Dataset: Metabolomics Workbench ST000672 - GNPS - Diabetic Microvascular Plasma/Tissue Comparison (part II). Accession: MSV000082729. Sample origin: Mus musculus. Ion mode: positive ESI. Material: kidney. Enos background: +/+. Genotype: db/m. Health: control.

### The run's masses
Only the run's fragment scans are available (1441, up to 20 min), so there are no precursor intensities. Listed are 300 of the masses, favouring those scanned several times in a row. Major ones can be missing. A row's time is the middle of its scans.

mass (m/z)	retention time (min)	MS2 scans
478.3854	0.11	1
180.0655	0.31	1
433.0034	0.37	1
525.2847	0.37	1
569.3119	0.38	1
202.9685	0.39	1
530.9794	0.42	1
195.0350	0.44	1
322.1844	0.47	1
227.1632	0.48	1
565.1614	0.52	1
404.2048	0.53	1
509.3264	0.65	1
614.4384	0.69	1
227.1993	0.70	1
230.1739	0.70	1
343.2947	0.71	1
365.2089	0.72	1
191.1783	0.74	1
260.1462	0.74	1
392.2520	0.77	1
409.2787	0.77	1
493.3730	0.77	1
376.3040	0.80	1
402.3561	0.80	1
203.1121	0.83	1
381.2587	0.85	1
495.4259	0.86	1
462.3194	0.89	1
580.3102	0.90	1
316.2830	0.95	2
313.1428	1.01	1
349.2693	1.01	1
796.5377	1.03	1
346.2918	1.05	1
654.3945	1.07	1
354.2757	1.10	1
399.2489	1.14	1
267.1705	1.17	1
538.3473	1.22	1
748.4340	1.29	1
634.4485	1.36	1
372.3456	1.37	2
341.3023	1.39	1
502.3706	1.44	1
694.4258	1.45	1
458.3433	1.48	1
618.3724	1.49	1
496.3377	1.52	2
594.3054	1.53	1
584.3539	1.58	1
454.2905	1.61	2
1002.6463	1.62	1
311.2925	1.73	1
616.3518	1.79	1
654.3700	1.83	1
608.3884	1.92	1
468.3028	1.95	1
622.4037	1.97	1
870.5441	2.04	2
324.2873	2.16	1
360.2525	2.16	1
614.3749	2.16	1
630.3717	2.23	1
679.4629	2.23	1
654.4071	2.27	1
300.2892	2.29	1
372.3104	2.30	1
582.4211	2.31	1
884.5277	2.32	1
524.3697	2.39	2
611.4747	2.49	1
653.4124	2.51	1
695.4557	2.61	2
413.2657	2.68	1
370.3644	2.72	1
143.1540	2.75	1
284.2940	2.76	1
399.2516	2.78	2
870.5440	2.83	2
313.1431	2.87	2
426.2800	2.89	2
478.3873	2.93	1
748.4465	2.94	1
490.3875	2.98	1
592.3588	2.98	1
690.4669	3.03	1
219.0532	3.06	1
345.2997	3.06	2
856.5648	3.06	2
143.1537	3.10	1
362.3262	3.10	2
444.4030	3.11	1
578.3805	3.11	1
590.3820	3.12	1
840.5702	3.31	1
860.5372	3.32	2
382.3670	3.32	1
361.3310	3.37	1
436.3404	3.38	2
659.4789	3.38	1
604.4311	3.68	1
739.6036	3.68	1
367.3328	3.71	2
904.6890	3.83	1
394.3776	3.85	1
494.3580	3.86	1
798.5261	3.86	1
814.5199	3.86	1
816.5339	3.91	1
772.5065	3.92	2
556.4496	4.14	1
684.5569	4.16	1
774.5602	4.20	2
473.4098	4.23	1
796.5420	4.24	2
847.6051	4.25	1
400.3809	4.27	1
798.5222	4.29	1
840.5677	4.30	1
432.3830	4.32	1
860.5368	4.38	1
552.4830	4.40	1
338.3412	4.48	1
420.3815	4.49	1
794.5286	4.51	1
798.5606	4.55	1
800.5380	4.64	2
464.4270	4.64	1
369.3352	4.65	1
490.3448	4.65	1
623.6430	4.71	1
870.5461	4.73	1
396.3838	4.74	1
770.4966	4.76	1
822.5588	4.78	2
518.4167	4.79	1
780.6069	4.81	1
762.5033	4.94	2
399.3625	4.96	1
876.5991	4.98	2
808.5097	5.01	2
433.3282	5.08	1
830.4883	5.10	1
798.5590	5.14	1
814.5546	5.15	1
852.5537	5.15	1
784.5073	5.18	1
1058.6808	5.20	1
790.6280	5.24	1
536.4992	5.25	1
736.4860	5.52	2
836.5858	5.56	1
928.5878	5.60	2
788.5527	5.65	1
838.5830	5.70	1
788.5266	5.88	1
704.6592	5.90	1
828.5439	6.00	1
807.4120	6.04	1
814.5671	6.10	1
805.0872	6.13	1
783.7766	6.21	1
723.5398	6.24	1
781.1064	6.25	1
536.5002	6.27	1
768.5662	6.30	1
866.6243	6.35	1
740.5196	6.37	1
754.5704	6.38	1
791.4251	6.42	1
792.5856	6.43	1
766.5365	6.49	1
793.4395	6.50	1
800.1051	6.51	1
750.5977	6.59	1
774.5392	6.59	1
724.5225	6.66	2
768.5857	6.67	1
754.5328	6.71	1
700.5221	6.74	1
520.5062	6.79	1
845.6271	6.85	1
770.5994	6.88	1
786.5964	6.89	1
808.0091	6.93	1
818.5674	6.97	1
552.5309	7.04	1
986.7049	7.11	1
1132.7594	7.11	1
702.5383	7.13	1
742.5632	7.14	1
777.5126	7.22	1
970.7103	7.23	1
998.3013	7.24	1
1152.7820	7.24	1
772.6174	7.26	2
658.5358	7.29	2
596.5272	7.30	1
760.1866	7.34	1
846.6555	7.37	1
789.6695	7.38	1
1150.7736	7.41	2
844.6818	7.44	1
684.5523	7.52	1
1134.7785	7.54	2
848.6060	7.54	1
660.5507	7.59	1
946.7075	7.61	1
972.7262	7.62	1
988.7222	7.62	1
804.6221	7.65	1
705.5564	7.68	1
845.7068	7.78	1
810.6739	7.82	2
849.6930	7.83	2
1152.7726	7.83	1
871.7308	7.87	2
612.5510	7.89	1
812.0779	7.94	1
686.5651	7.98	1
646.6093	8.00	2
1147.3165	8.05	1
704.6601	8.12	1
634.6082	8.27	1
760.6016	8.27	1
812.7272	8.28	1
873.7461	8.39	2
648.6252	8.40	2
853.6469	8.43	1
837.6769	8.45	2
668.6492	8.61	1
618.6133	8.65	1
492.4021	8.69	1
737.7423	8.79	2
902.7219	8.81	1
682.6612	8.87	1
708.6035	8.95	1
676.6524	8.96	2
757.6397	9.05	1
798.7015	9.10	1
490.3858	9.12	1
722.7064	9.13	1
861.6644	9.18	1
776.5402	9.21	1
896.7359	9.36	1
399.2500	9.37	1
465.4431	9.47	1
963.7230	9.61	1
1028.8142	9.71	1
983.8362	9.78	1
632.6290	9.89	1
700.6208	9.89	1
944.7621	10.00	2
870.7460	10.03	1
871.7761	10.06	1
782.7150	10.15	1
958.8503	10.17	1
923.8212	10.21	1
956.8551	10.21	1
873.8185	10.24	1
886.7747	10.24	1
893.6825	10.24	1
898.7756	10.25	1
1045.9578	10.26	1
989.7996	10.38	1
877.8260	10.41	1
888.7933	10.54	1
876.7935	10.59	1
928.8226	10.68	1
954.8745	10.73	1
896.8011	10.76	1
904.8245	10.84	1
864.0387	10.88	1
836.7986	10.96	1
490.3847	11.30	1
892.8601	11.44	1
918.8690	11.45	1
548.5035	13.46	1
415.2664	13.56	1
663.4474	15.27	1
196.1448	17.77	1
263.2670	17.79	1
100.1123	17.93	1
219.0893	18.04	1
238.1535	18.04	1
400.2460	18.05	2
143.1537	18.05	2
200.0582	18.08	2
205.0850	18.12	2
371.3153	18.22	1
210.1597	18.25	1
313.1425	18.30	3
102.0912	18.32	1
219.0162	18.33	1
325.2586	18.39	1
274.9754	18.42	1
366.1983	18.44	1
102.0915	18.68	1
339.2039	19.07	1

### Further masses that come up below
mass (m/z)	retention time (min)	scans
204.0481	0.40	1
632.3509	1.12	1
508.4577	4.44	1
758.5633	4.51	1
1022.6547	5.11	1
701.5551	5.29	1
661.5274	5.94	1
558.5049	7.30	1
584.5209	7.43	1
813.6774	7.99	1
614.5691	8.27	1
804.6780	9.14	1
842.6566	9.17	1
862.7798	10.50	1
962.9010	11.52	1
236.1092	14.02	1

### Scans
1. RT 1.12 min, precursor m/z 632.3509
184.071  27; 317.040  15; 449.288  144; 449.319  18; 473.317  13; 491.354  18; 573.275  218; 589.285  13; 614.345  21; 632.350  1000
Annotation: Probably PC 21:1;O2, C29H56NO10P, as [M+Na]+. Estimated probability 0.80.
Assigned peaks:
573.275 C26H47NaO10P+ loss of C3H9N
614.345 C29H54NNaO9P+ loss of H2O
632.350 C29H56NNaO10P+ (precursor)

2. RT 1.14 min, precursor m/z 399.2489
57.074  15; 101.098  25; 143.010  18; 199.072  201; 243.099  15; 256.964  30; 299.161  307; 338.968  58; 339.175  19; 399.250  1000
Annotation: [M+H]+ of Tri(butoxyethyl)phosphate (C18H39O7P); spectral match. CCCCOCCOP(=O)(OCCOCCCC)OCCOCCCC The spectrum does not separate it from CCCCOC(C)OP(=O)(OC(C)OCCCC)OC(C)OCCCC.
Assigned peaks:
143.010 C2H8O5P+
199.072 C6H16O5P+
243.099 C8H20O6P+ loss of C10H20O
299.161 C12H28O6P+ loss of C6H12O
399.250 C18H40O7P+ (precursor)

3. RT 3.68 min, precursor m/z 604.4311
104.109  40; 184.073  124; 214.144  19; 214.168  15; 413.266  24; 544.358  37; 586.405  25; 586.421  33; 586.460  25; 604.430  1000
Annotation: Probably LPC 24:2, C32H62NO7P, as [M+H]+. Estimated probability 0.76.
Assigned peaks:
214.144 C11H20NO3+
413.266 C19H42O7P+ loss of C13H21N
586.421 C32H61NO6P+ loss of H2O
604.430 C32H63NO7P+ (precursor)

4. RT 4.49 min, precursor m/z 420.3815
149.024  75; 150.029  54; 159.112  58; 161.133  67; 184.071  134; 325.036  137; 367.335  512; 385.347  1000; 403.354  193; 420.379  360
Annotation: [M+NH4]+ of C27H46O2; a weak lead is CC(C)CCCC(C)C1CCC2C3CC4OC45CC(O)CCC5(C)C3CCC12C or something close to it. Estimated probability 0.61.
Assigned peaks:
161.133 C12H17+
367.335 C27H43+ loss of 2 H2O + NH3
385.347 C27H45O+ loss of H2O + NH3
403.354 C27H47O2+ loss of NH3
420.379 C27H50NO2+ (precursor)

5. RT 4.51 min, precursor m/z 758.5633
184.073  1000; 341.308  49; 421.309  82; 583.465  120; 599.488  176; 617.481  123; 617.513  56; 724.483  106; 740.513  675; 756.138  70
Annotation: [M+H]+ of PC 34:2, C42H80NO8P (rule-based lipid annotation). Only the total of carbons and double bonds is known.
Assigned peaks:
421.309 C22H46O5P+
583.465 C31H68O7P+ loss of C11H13NO
617.513 C39H69O5+

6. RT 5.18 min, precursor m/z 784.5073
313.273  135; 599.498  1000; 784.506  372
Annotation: Lipid: PS 36:4 (C42H74NO10P, [M+H]+). Sum composition; the individual chains are not resolved.
Assigned peaks:
313.273 C19H37O3+
784.506 C42H75NO10P+ (precursor)

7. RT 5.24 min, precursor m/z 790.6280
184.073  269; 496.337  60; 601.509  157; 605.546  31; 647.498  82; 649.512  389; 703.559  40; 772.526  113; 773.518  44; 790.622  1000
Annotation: PC 36:0, C44H88NO8P, [M+H]+; phosphatidylcholine by its class-specific fragments.
Assigned peaks:
496.337 C24H51NO7P+
605.546 C39H73O4+
647.498 C36H72O7P+ loss of C8H17NO
649.512 C36H74O7P+ loss of C8H15NO
703.559 C40H80O7P+ loss of C4H9NO
790.622 C44H89NO8P+ (precursor)

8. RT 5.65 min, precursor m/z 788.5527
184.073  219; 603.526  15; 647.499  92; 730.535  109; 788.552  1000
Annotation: Lipid: PC O-38:8 (C46H78NO7P, [M+H]+). Sum composition; the individual chains are not resolved.

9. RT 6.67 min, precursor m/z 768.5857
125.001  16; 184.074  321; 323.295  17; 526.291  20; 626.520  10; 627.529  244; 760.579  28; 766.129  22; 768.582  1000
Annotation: Level 3: PC O-36:4 | C44H82NO7P | [M+H]+. Sum composition; the individual chains are not resolved.
Assigned peaks:
323.295 C21H39O2+
768.582 C44H83NO7P+ (precursor)

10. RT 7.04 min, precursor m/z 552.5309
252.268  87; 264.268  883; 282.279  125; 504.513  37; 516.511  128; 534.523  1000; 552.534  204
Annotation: [M+H]+ of Cer 18:1;O2/17:0, C35H69NO3 (rule-based lipid annotation).
Assigned peaks:
252.268 C17H34N+
264.268 C18H34N+
282.279 C18H36NO+
516.511 C35H66NO+ loss of 2 H2O
534.523 C35H68NO2+ loss of H2O
552.534 C35H70NO3+ (precursor)

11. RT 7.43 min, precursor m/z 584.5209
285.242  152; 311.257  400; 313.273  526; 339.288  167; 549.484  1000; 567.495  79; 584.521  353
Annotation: diacylglycerol; DG 32:1; C35H66O5; [M+NH4]+. Sum composition; the individual chains are not resolved.
Assigned peaks:
285.242 C17H33O3+
311.257 C19H35O3+
313.273 C19H37O3+
339.288 C21H39O3+
549.484 C35H65O4+ loss of H2O + NH3
567.495 C35H67O5+ loss of NH3
584.521 C35H70NO5+ (precursor)

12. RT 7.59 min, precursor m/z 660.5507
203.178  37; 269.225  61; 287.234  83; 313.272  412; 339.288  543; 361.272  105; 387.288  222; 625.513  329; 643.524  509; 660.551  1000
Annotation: DG 38:5, C41H70O5, [M+NH4]+; diacylglycerol by its class-specific fragments.
Assigned peaks:
203.178 C15H23+
269.225 C20H29+
287.234 C20H31O+
313.272 C19H37O3+
339.288 C21H39O3+
361.272 C23H37O3+
387.288 C25H39O3+
625.513 C41H69O4+ loss of H2O + NH3
643.524 C41H71O5+ loss of NH3
660.551 C41H74NO5+ (precursor)

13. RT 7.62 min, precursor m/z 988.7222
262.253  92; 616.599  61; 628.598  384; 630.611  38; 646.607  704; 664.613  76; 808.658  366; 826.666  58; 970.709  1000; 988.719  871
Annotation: Tentatively the lipid Hex2Cer 42:2;O3 (C54H101NO14, [M+H]+). Estimated probability 0.62.
Assigned peaks:
262.253 C18H32N+
616.599 C41H78NO2+
628.598 C42H78NO2+
646.607 C42H80NO3+
970.709 C54H100NO13+ loss of H2O
988.719 C54H102NO14+ (precursor)

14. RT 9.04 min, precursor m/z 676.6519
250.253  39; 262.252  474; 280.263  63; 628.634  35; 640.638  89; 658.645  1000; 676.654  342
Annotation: Tentatively the lipid Cer 44:2;O2 (C44H85NO3, [M+H]+). Estimated probability 0.59.
Assigned peaks:
262.252 C18H32N+
280.263 C18H34NO+
640.638 C44H82NO+ loss of 2 H2O
658.645 C44H84NO2+ loss of H2O
676.654 C44H86NO3+ (precursor)

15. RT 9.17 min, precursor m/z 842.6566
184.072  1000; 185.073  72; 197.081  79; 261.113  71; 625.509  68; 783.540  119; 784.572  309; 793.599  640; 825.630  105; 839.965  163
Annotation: Lipid: PC 40:2 (C48H92NO8P, [M+H]+). Sum composition; the individual chains are not resolved.
Assigned peaks:
197.081 C10H13O4+
261.113 C15H17O4+
825.630 C48H90O8P+ loss of NH3

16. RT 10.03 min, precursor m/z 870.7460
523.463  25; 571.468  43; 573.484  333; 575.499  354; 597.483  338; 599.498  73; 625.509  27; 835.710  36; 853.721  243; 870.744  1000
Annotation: [M+NH4]+ of TG 52:5, C55H96O6 (rule-based lipid annotation). Sum composition; the individual chains are not resolved.
Assigned peaks:
571.468 C37H63O4+
573.484 C37H65O4+
575.499 C37H67O4+
597.483 C39H65O4+
599.498 C39H67O4+
835.710 C55H95O5+ loss of H2O + NH3
853.721 C55H97O6+ loss of NH3
870.744 C55H100NO6+ (precursor)

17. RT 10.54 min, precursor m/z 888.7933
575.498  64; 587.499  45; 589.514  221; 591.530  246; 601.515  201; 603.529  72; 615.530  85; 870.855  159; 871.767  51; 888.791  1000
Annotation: triacylglycerol; TG 53:3; C56H102O6; [M+NH4]+. Sum composition; the individual chains are not resolved.
Assigned peaks:
575.498 C37H67O4+
587.499 C38H67O4+
589.514 C38H69O4+
591.530 C38H71O4+
601.515 C39H69O4+
603.529 C39H71O4+
615.530 C40H71O4+
871.767 C56H103O6+ loss of NH3
888.791 C56H106NO6+ (precursor)

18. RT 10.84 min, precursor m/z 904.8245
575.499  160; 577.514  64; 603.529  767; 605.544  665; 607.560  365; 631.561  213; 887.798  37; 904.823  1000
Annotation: Level 3: TG 54:2 | C57H106O6 | [M+NH4]+.
Assigned peaks:
575.499 C37H67O4+
577.514 C37H69O4+
603.529 C39H71O4+
605.544 C39H73O4+
607.560 C39H75O4+
631.561 C41H75O4+
887.798 C57H107O6+ loss of NH3
904.823 C57H110NO6+ (precursor)

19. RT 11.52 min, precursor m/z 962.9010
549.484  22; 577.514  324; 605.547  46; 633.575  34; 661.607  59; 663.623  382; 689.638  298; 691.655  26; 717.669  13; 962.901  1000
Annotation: triacylglycerol; TG 58:1; C61H116O6; [M+NH4]+. Only the total of carbons and double bonds is known.
Assigned peaks:
549.484 C35H65O4+
577.514 C37H69O4+
605.547 C39H73O4+
633.575 C41H77O4+
661.607 C43H81O4+
663.623 C43H83O4+
689.638 C45H85O4+
691.655 C45H87O4+
962.901 C61H120NO6+ (precursor)

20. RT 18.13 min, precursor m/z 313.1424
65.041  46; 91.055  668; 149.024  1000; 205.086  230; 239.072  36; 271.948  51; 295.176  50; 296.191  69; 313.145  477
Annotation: [M+H]+ of C19H20O4; probably Benzyl butyl phthalate, CCCCOC(=O)c1ccccc1C(=O)OCc1ccccc1 or a near isomer. Estimated probability 0.80.
Ranked candidates for C19H20O4 [M+H]+:
Benzyl butyl phthalate, CCCCOC(=O)c1ccccc1C(=O)OCc1ccccc1 44%
something else 56%
Assigned peaks:
91.055 C7H7+
149.024 C8H5O3+ loss of C11H16O
205.086 C12H13O3+ loss of C7H8O
313.145 C19H21O4+ (precursor)

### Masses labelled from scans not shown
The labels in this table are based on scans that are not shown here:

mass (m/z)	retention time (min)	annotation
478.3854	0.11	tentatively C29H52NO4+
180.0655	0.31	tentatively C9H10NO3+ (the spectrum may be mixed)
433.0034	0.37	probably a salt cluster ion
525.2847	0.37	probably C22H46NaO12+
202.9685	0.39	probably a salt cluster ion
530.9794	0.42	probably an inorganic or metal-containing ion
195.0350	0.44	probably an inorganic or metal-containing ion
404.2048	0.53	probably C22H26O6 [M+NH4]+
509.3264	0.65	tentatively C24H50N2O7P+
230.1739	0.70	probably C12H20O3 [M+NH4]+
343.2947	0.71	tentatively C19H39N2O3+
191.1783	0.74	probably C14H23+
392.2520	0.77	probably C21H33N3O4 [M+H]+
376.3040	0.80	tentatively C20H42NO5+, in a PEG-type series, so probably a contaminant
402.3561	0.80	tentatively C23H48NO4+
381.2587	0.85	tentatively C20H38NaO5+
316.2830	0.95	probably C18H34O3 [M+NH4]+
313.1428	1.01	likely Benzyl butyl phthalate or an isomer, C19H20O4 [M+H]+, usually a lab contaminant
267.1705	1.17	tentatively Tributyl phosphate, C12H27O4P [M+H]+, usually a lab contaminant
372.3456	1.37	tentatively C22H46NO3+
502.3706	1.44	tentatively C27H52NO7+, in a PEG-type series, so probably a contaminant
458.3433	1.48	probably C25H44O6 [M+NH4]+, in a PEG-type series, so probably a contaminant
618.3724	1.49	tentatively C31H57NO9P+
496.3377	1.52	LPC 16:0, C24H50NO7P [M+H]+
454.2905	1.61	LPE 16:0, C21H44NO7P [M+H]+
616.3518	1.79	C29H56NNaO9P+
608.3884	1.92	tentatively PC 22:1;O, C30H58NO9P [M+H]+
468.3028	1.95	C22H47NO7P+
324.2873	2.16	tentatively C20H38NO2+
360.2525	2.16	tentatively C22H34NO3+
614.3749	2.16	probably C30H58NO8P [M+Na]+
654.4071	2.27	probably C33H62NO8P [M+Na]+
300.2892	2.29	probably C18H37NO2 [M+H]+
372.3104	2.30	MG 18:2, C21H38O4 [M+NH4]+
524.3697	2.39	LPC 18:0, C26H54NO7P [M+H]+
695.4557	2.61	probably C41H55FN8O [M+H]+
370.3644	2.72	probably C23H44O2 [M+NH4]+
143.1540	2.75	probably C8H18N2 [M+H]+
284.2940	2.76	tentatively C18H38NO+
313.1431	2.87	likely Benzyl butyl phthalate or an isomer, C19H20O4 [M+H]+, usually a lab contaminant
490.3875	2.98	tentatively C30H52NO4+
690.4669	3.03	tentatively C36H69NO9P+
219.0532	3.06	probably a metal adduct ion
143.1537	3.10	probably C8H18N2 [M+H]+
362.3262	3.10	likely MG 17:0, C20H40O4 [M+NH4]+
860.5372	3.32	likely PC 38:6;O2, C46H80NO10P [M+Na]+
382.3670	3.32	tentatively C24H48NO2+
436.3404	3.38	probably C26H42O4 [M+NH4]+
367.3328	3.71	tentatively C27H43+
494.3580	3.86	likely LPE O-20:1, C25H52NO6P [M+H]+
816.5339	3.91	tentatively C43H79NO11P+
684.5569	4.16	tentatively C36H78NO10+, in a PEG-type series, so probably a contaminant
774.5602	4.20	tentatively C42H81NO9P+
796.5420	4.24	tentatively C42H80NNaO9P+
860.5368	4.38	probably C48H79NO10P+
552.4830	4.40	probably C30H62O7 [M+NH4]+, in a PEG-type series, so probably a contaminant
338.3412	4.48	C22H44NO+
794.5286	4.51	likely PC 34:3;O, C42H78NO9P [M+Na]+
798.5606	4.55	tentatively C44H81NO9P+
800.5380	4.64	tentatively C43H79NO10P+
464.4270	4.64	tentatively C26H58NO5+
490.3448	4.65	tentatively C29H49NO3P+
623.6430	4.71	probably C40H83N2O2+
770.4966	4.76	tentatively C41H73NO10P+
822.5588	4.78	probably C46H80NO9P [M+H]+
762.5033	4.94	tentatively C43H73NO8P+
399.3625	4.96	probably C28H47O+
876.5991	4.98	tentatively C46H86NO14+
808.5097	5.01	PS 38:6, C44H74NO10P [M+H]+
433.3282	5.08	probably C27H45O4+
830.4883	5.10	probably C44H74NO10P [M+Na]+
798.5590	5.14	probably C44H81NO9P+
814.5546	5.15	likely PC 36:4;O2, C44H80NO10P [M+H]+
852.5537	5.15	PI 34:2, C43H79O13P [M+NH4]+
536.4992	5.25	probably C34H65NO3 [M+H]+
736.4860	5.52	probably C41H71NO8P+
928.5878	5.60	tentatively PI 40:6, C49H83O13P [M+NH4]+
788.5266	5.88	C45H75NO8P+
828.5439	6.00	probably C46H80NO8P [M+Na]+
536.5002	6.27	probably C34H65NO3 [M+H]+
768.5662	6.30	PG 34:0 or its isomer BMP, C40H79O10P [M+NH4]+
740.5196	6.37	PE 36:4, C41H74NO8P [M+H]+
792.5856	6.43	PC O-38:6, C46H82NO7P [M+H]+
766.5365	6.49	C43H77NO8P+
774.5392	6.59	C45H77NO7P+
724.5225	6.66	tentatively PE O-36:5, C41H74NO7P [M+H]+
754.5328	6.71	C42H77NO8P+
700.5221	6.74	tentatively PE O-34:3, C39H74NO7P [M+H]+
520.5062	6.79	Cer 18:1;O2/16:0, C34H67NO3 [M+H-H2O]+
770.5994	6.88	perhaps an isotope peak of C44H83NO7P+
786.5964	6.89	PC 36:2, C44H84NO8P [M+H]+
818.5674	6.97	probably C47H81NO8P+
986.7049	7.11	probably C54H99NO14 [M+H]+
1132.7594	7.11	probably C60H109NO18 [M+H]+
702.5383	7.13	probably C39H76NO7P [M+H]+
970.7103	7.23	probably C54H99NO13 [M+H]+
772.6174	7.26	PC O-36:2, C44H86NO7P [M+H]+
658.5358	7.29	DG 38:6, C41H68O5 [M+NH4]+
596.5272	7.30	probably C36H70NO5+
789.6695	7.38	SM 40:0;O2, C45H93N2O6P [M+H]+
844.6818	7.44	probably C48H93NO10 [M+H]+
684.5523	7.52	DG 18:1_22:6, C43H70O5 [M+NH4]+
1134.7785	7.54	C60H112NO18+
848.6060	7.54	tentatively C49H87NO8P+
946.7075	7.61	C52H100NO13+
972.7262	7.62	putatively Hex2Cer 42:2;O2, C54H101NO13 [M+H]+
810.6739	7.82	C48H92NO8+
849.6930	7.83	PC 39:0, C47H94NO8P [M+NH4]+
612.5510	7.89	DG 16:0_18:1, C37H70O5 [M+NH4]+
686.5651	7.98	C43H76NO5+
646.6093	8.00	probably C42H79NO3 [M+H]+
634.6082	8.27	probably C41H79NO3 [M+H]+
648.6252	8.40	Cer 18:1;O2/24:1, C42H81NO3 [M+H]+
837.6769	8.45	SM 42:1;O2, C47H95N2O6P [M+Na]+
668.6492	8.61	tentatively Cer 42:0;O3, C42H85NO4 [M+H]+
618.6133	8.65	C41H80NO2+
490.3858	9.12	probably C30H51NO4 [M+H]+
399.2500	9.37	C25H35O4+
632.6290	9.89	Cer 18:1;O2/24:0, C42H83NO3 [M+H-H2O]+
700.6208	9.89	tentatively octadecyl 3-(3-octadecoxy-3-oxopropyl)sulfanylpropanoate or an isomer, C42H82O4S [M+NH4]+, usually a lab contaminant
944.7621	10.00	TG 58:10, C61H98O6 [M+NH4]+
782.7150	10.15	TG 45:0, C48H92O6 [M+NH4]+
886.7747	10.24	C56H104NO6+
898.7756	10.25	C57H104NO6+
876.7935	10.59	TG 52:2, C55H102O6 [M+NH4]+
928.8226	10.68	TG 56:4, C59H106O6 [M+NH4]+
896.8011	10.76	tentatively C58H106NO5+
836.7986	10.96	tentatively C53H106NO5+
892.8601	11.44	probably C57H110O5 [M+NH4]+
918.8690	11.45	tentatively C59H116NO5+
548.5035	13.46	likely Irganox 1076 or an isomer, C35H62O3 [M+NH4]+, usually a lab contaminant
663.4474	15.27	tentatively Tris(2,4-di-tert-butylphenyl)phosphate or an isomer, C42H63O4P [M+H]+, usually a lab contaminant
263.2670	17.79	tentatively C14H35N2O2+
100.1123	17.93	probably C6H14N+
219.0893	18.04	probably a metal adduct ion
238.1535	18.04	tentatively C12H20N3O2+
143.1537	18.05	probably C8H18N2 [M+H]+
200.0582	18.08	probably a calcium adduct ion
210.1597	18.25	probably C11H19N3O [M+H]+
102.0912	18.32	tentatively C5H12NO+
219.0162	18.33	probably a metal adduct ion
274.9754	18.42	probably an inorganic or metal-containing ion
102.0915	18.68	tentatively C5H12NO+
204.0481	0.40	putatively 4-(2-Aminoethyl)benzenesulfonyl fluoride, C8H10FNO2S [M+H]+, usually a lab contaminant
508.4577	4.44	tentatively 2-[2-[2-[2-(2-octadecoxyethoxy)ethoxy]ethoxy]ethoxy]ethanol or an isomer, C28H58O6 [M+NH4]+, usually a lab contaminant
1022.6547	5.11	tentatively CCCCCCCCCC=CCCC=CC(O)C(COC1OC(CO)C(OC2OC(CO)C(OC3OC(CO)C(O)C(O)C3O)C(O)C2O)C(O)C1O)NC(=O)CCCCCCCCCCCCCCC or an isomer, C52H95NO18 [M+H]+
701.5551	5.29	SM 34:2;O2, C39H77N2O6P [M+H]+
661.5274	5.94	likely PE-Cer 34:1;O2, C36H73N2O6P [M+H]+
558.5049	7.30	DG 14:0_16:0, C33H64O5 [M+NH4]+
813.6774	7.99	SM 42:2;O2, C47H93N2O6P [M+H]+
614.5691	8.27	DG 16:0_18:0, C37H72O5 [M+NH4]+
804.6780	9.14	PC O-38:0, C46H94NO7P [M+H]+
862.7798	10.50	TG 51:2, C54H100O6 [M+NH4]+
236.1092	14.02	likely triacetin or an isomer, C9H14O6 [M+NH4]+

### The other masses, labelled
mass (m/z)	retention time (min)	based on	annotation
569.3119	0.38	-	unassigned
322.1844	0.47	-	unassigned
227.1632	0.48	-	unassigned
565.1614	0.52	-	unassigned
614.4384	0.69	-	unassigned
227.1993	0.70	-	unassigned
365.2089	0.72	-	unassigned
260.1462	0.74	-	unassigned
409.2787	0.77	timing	probably [M+NH4]+ of the molecule that gives 392.2520 (C21H33N3O4)
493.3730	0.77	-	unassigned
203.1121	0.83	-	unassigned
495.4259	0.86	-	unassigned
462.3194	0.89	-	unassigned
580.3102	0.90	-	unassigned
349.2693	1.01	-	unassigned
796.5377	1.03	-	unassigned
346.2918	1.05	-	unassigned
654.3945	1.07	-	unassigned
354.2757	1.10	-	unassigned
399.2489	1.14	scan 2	putatively Tri(butoxyethyl)phosphate or an isomer, C18H39O7P [M+H]+, usually a lab contaminant
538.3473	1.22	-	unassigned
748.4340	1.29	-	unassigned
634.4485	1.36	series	probably a PEG-type polymer or detergent, one of a series 44.026 Da apart in neutral mass
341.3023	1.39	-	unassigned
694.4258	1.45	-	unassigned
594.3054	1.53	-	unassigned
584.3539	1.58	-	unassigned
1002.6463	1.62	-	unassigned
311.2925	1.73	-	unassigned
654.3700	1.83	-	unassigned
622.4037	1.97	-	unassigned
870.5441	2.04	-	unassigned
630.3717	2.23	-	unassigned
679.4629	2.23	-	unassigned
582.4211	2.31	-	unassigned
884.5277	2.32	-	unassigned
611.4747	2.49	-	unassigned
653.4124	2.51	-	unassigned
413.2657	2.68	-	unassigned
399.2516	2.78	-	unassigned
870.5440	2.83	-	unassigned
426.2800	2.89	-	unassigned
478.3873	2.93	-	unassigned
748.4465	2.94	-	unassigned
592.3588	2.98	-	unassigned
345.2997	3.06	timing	probably [M+H]+ of the molecule that gives 362.3262 (likely MG 17:0)
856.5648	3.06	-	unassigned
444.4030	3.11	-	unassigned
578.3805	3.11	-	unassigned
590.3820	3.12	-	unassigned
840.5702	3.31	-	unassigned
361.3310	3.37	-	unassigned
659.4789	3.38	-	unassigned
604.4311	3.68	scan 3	likely LPC 24:2, C32H62NO7P [M+H]+
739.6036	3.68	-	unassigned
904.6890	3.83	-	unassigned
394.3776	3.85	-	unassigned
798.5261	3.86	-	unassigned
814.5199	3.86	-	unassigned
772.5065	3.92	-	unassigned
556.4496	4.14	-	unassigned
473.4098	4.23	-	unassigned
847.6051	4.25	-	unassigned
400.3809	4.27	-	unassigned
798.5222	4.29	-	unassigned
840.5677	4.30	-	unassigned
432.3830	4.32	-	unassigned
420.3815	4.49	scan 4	tentatively CC(C)CCCC(C)C1CCC2C3CC4OC45CC(O)CCC5(C)C3CCC12C or an isomer, C27H46O2 [M+NH4]+
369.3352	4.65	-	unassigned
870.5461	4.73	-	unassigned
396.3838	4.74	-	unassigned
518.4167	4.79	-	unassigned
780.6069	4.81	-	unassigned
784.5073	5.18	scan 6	PS 36:4, C42H74NO10P [M+H]+
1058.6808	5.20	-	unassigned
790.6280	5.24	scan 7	PC 36:0, C44H88NO8P [M+H]+
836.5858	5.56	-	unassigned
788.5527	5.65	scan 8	PC O-38:8, C46H78NO7P [M+H]+
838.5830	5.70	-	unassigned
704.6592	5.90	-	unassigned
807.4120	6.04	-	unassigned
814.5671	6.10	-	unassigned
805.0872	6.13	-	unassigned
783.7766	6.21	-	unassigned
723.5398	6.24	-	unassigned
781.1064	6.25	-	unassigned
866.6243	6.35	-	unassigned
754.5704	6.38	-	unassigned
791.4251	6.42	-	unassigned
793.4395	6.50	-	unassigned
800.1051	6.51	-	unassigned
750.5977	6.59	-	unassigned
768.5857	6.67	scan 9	PC O-36:4, C44H82NO7P [M+H]+
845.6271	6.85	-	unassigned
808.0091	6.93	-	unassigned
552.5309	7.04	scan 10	Cer 18:1;O2/17:0, C35H69NO3 [M+H]+
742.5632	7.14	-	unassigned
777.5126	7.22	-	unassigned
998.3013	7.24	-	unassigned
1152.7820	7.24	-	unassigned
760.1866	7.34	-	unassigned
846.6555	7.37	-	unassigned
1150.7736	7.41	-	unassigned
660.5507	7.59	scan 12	DG 38:5, C41H70O5 [M+NH4]+
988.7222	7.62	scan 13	tentatively Hex2Cer 42:2;O3, C54H101NO14 [M+H]+
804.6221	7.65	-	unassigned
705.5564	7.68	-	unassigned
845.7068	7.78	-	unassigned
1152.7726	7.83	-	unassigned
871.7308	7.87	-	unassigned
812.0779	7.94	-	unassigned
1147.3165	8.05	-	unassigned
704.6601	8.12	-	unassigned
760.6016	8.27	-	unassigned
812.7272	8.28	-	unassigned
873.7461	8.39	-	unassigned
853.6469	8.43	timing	probably [M+K]+ of the molecule that gives 837.6769 (SM 42:1;O2)
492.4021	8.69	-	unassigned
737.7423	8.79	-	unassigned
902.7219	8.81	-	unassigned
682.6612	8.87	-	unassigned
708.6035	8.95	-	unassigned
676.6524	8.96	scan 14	tentatively Cer 44:2;O2, C44H85NO3 [M+H]+
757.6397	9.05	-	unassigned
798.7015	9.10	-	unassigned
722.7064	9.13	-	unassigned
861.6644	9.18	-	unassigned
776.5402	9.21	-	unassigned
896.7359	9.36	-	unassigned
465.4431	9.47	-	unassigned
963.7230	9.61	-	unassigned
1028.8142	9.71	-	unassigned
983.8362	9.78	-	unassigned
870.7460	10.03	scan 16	TG 52:5, C55H96O6 [M+NH4]+
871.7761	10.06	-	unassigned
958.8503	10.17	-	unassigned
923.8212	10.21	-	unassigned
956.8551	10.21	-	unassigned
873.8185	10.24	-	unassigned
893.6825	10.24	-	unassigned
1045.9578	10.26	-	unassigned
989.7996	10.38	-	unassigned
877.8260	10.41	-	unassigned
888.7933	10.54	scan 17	TG 53:3, C56H102O6 [M+NH4]+
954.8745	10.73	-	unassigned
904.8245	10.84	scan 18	TG 54:2, C57H106O6 [M+NH4]+
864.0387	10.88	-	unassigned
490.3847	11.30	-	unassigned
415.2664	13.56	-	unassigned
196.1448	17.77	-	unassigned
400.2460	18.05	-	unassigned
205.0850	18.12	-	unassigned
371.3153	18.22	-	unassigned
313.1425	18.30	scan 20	likely Benzyl butyl phthalate or an isomer, C19H20O4 [M+H]+, usually a lab contaminant
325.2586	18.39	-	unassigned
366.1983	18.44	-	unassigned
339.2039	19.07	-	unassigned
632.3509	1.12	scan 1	likely PC 21:1;O2, C29H56NO10P [M+Na]+
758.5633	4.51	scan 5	PC 34:2, C42H80NO8P [M+H]+
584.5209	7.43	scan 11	DG 32:1, C35H66O5 [M+NH4]+
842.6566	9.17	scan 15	PC 40:2, C48H92NO8P [M+H]+
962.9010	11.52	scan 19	TG 58:1, C61H116O6 [M+NH4]+

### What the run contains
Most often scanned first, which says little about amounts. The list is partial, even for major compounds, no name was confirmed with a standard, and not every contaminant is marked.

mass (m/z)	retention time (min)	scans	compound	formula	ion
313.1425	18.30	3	likely Benzyl butyl phthalate or an isomer, usually a lab contaminant	C19H20O4	[M+H]+
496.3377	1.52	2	LPC 16:0	C24H50NO7P	[M+H]+
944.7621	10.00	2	TG 58:10	C61H98O6	[M+NH4]+
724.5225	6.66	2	tentatively PE O-36:5	C41H74NO7P	[M+H]+
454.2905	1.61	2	LPE 16:0	C21H44NO7P	[M+H]+
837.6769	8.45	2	SM 42:1;O2	C47H95N2O6P	[M+Na]+
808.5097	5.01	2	PS 38:6	C44H74NO10P	[M+H]+
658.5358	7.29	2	DG 38:6	C41H68O5	[M+NH4]+
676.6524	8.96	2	tentatively Cer 44:2;O2	C44H85NO3	[M+H]+
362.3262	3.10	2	likely MG 17:0	C20H40O4	[M+NH4]+
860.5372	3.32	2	likely PC 38:6;O2	C46H80NO10P	[M+Na]+
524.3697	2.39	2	LPC 18:0	C26H54NO7P	[M+H]+
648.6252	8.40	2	Cer 18:1;O2/24:1	C42H81NO3	[M+H]+
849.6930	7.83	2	PC 39:0	C47H94NO8P	[M+NH4]+
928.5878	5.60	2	tentatively PI 40:6	C49H83O13P	[M+NH4]+
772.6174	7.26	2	PC O-36:2	C44H86NO7P	[M+H]+
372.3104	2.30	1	MG 18:2	C21H38O4	[M+NH4]+
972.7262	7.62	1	putatively Hex2Cer 42:2;O2	C54H101NO13	[M+H]+
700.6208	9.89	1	tentatively octadecyl 3-(3-octadecoxy-3-oxopropyl)sulfanylpropanoate or an isomer, usually a lab contaminant	C42H82O4S	[M+NH4]+
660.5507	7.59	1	DG 38:5	C41H70O5	[M+NH4]+
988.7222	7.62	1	tentatively Hex2Cer 42:2;O3	C54H101NO14	[M+H]+
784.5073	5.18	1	PS 36:4	C42H74NO10P	[M+H]+
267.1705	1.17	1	tentatively Tributyl phosphate, usually a lab contaminant	C12H27O4P	[M+H]+
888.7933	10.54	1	TG 53:3	C56H102O6	[M+NH4]+
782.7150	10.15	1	TG 45:0	C48H92O6	[M+NH4]+
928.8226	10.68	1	TG 56:4	C59H106O6	[M+NH4]+
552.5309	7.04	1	Cer 18:1;O2/17:0	C35H69NO3	[M+H]+
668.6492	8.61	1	tentatively Cer 42:0;O3	C42H85NO4	[M+H]+
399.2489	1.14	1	putatively Tri(butoxyethyl)phosphate or an isomer, usually a lab contaminant	C18H39O7P	[M+H]+
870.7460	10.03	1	TG 52:5	C55H96O6	[M+NH4]+
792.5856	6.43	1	PC O-38:6	C46H82NO7P	[M+H]+
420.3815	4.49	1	tentatively CC(C)CCCC(C)C1CCC2C3CC4OC45CC(O)CCC5(C)C3CCC12C or an isomer	C27H46O2	[M+NH4]+
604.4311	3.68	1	likely LPC 24:2	C32H62NO7P	[M+H]+
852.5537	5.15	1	PI 34:2	C43H79O13P	[M+NH4]+
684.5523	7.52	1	DG 18:1_22:6	C43H70O5	[M+NH4]+
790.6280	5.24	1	PC 36:0	C44H88NO8P	[M+H]+
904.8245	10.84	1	TG 54:2	C57H106O6	[M+NH4]+
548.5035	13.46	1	likely Irganox 1076 or an isomer, usually a lab contaminant	C35H62O3	[M+NH4]+
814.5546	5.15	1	likely PC 36:4;O2	C44H80NO10P	[M+H]+
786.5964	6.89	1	PC 36:2	C44H84NO8P	[M+H]+
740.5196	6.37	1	PE 36:4	C41H74NO8P	[M+H]+
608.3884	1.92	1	tentatively PC 22:1;O	C30H58NO9P	[M+H]+
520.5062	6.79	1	Cer 18:1;O2/16:0	C34H67NO3	[M+H-H2O]+
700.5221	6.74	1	tentatively PE O-34:3	C39H74NO7P	[M+H]+
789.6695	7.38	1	SM 40:0;O2	C45H93N2O6P	[M+H]+
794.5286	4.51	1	likely PC 34:3;O	C42H78NO9P	[M+Na]+
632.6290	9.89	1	Cer 18:1;O2/24:0	C42H83NO3	[M+H-H2O]+
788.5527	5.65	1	PC O-38:8	C46H78NO7P	[M+H]+
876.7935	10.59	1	TG 52:2	C55H102O6	[M+NH4]+
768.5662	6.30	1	PG 34:0 or its isomer BMP	C40H79O10P	[M+NH4]+
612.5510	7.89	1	DG 16:0_18:1	C37H70O5	[M+NH4]+
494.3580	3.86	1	likely LPE O-20:1	C25H52NO6P	[M+H]+
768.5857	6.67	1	PC O-36:4	C44H82NO7P	[M+H]+
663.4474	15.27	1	tentatively Tris(2,4-di-tert-butylphenyl)phosphate or an isomer, usually a lab contaminant	C42H63O4P	[M+H]+
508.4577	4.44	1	tentatively 2-[2-[2-[2-(2-octadecoxyethoxy)ethoxy]ethoxy]ethoxy]ethanol or an isomer, usually a lab contaminant	C28H58O6	[M+NH4]+
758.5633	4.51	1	PC 34:2	C42H80NO8P	[M+H]+
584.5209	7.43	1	DG 32:1	C35H66O5	[M+NH4]+
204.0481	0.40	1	putatively 4-(2-Aminoethyl)benzenesulfonyl fluoride, usually a lab contaminant	C8H10FNO2S	[M+H]+
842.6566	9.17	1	PC 40:2	C48H92NO8P	[M+H]+
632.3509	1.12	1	likely PC 21:1;O2	C29H56NO10P	[M+Na]+
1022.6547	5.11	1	tentatively CCCCCCCCCC=CCCC=CC(O)C(COC1OC(CO)C(OC2OC(CO)C(OC3OC(CO)C(O)C(O)C3O)C(O)C2O)C(O)C1O)NC(=O)CCCCCCCCCCCCCCC or an isomer	C52H95NO18	[M+H]+
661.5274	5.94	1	likely PE-Cer 34:1;O2	C36H73N2O6P	[M+H]+
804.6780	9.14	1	PC O-38:0	C46H94NO7P	[M+H]+
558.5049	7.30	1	DG 14:0_16:0	C33H64O5	[M+NH4]+
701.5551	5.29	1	SM 34:2;O2	C39H77N2O6P	[M+H]+
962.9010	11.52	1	TG 58:1	C61H116O6	[M+NH4]+
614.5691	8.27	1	DG 16:0_18:0	C37H72O5	[M+NH4]+
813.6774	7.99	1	SM 42:2;O2	C47H93N2O6P	[M+H]+
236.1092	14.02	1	likely triacetin or an isomer	C9H14O6	[M+NH4]+
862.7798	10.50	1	TG 51:2	C54H100O6	[M+NH4]+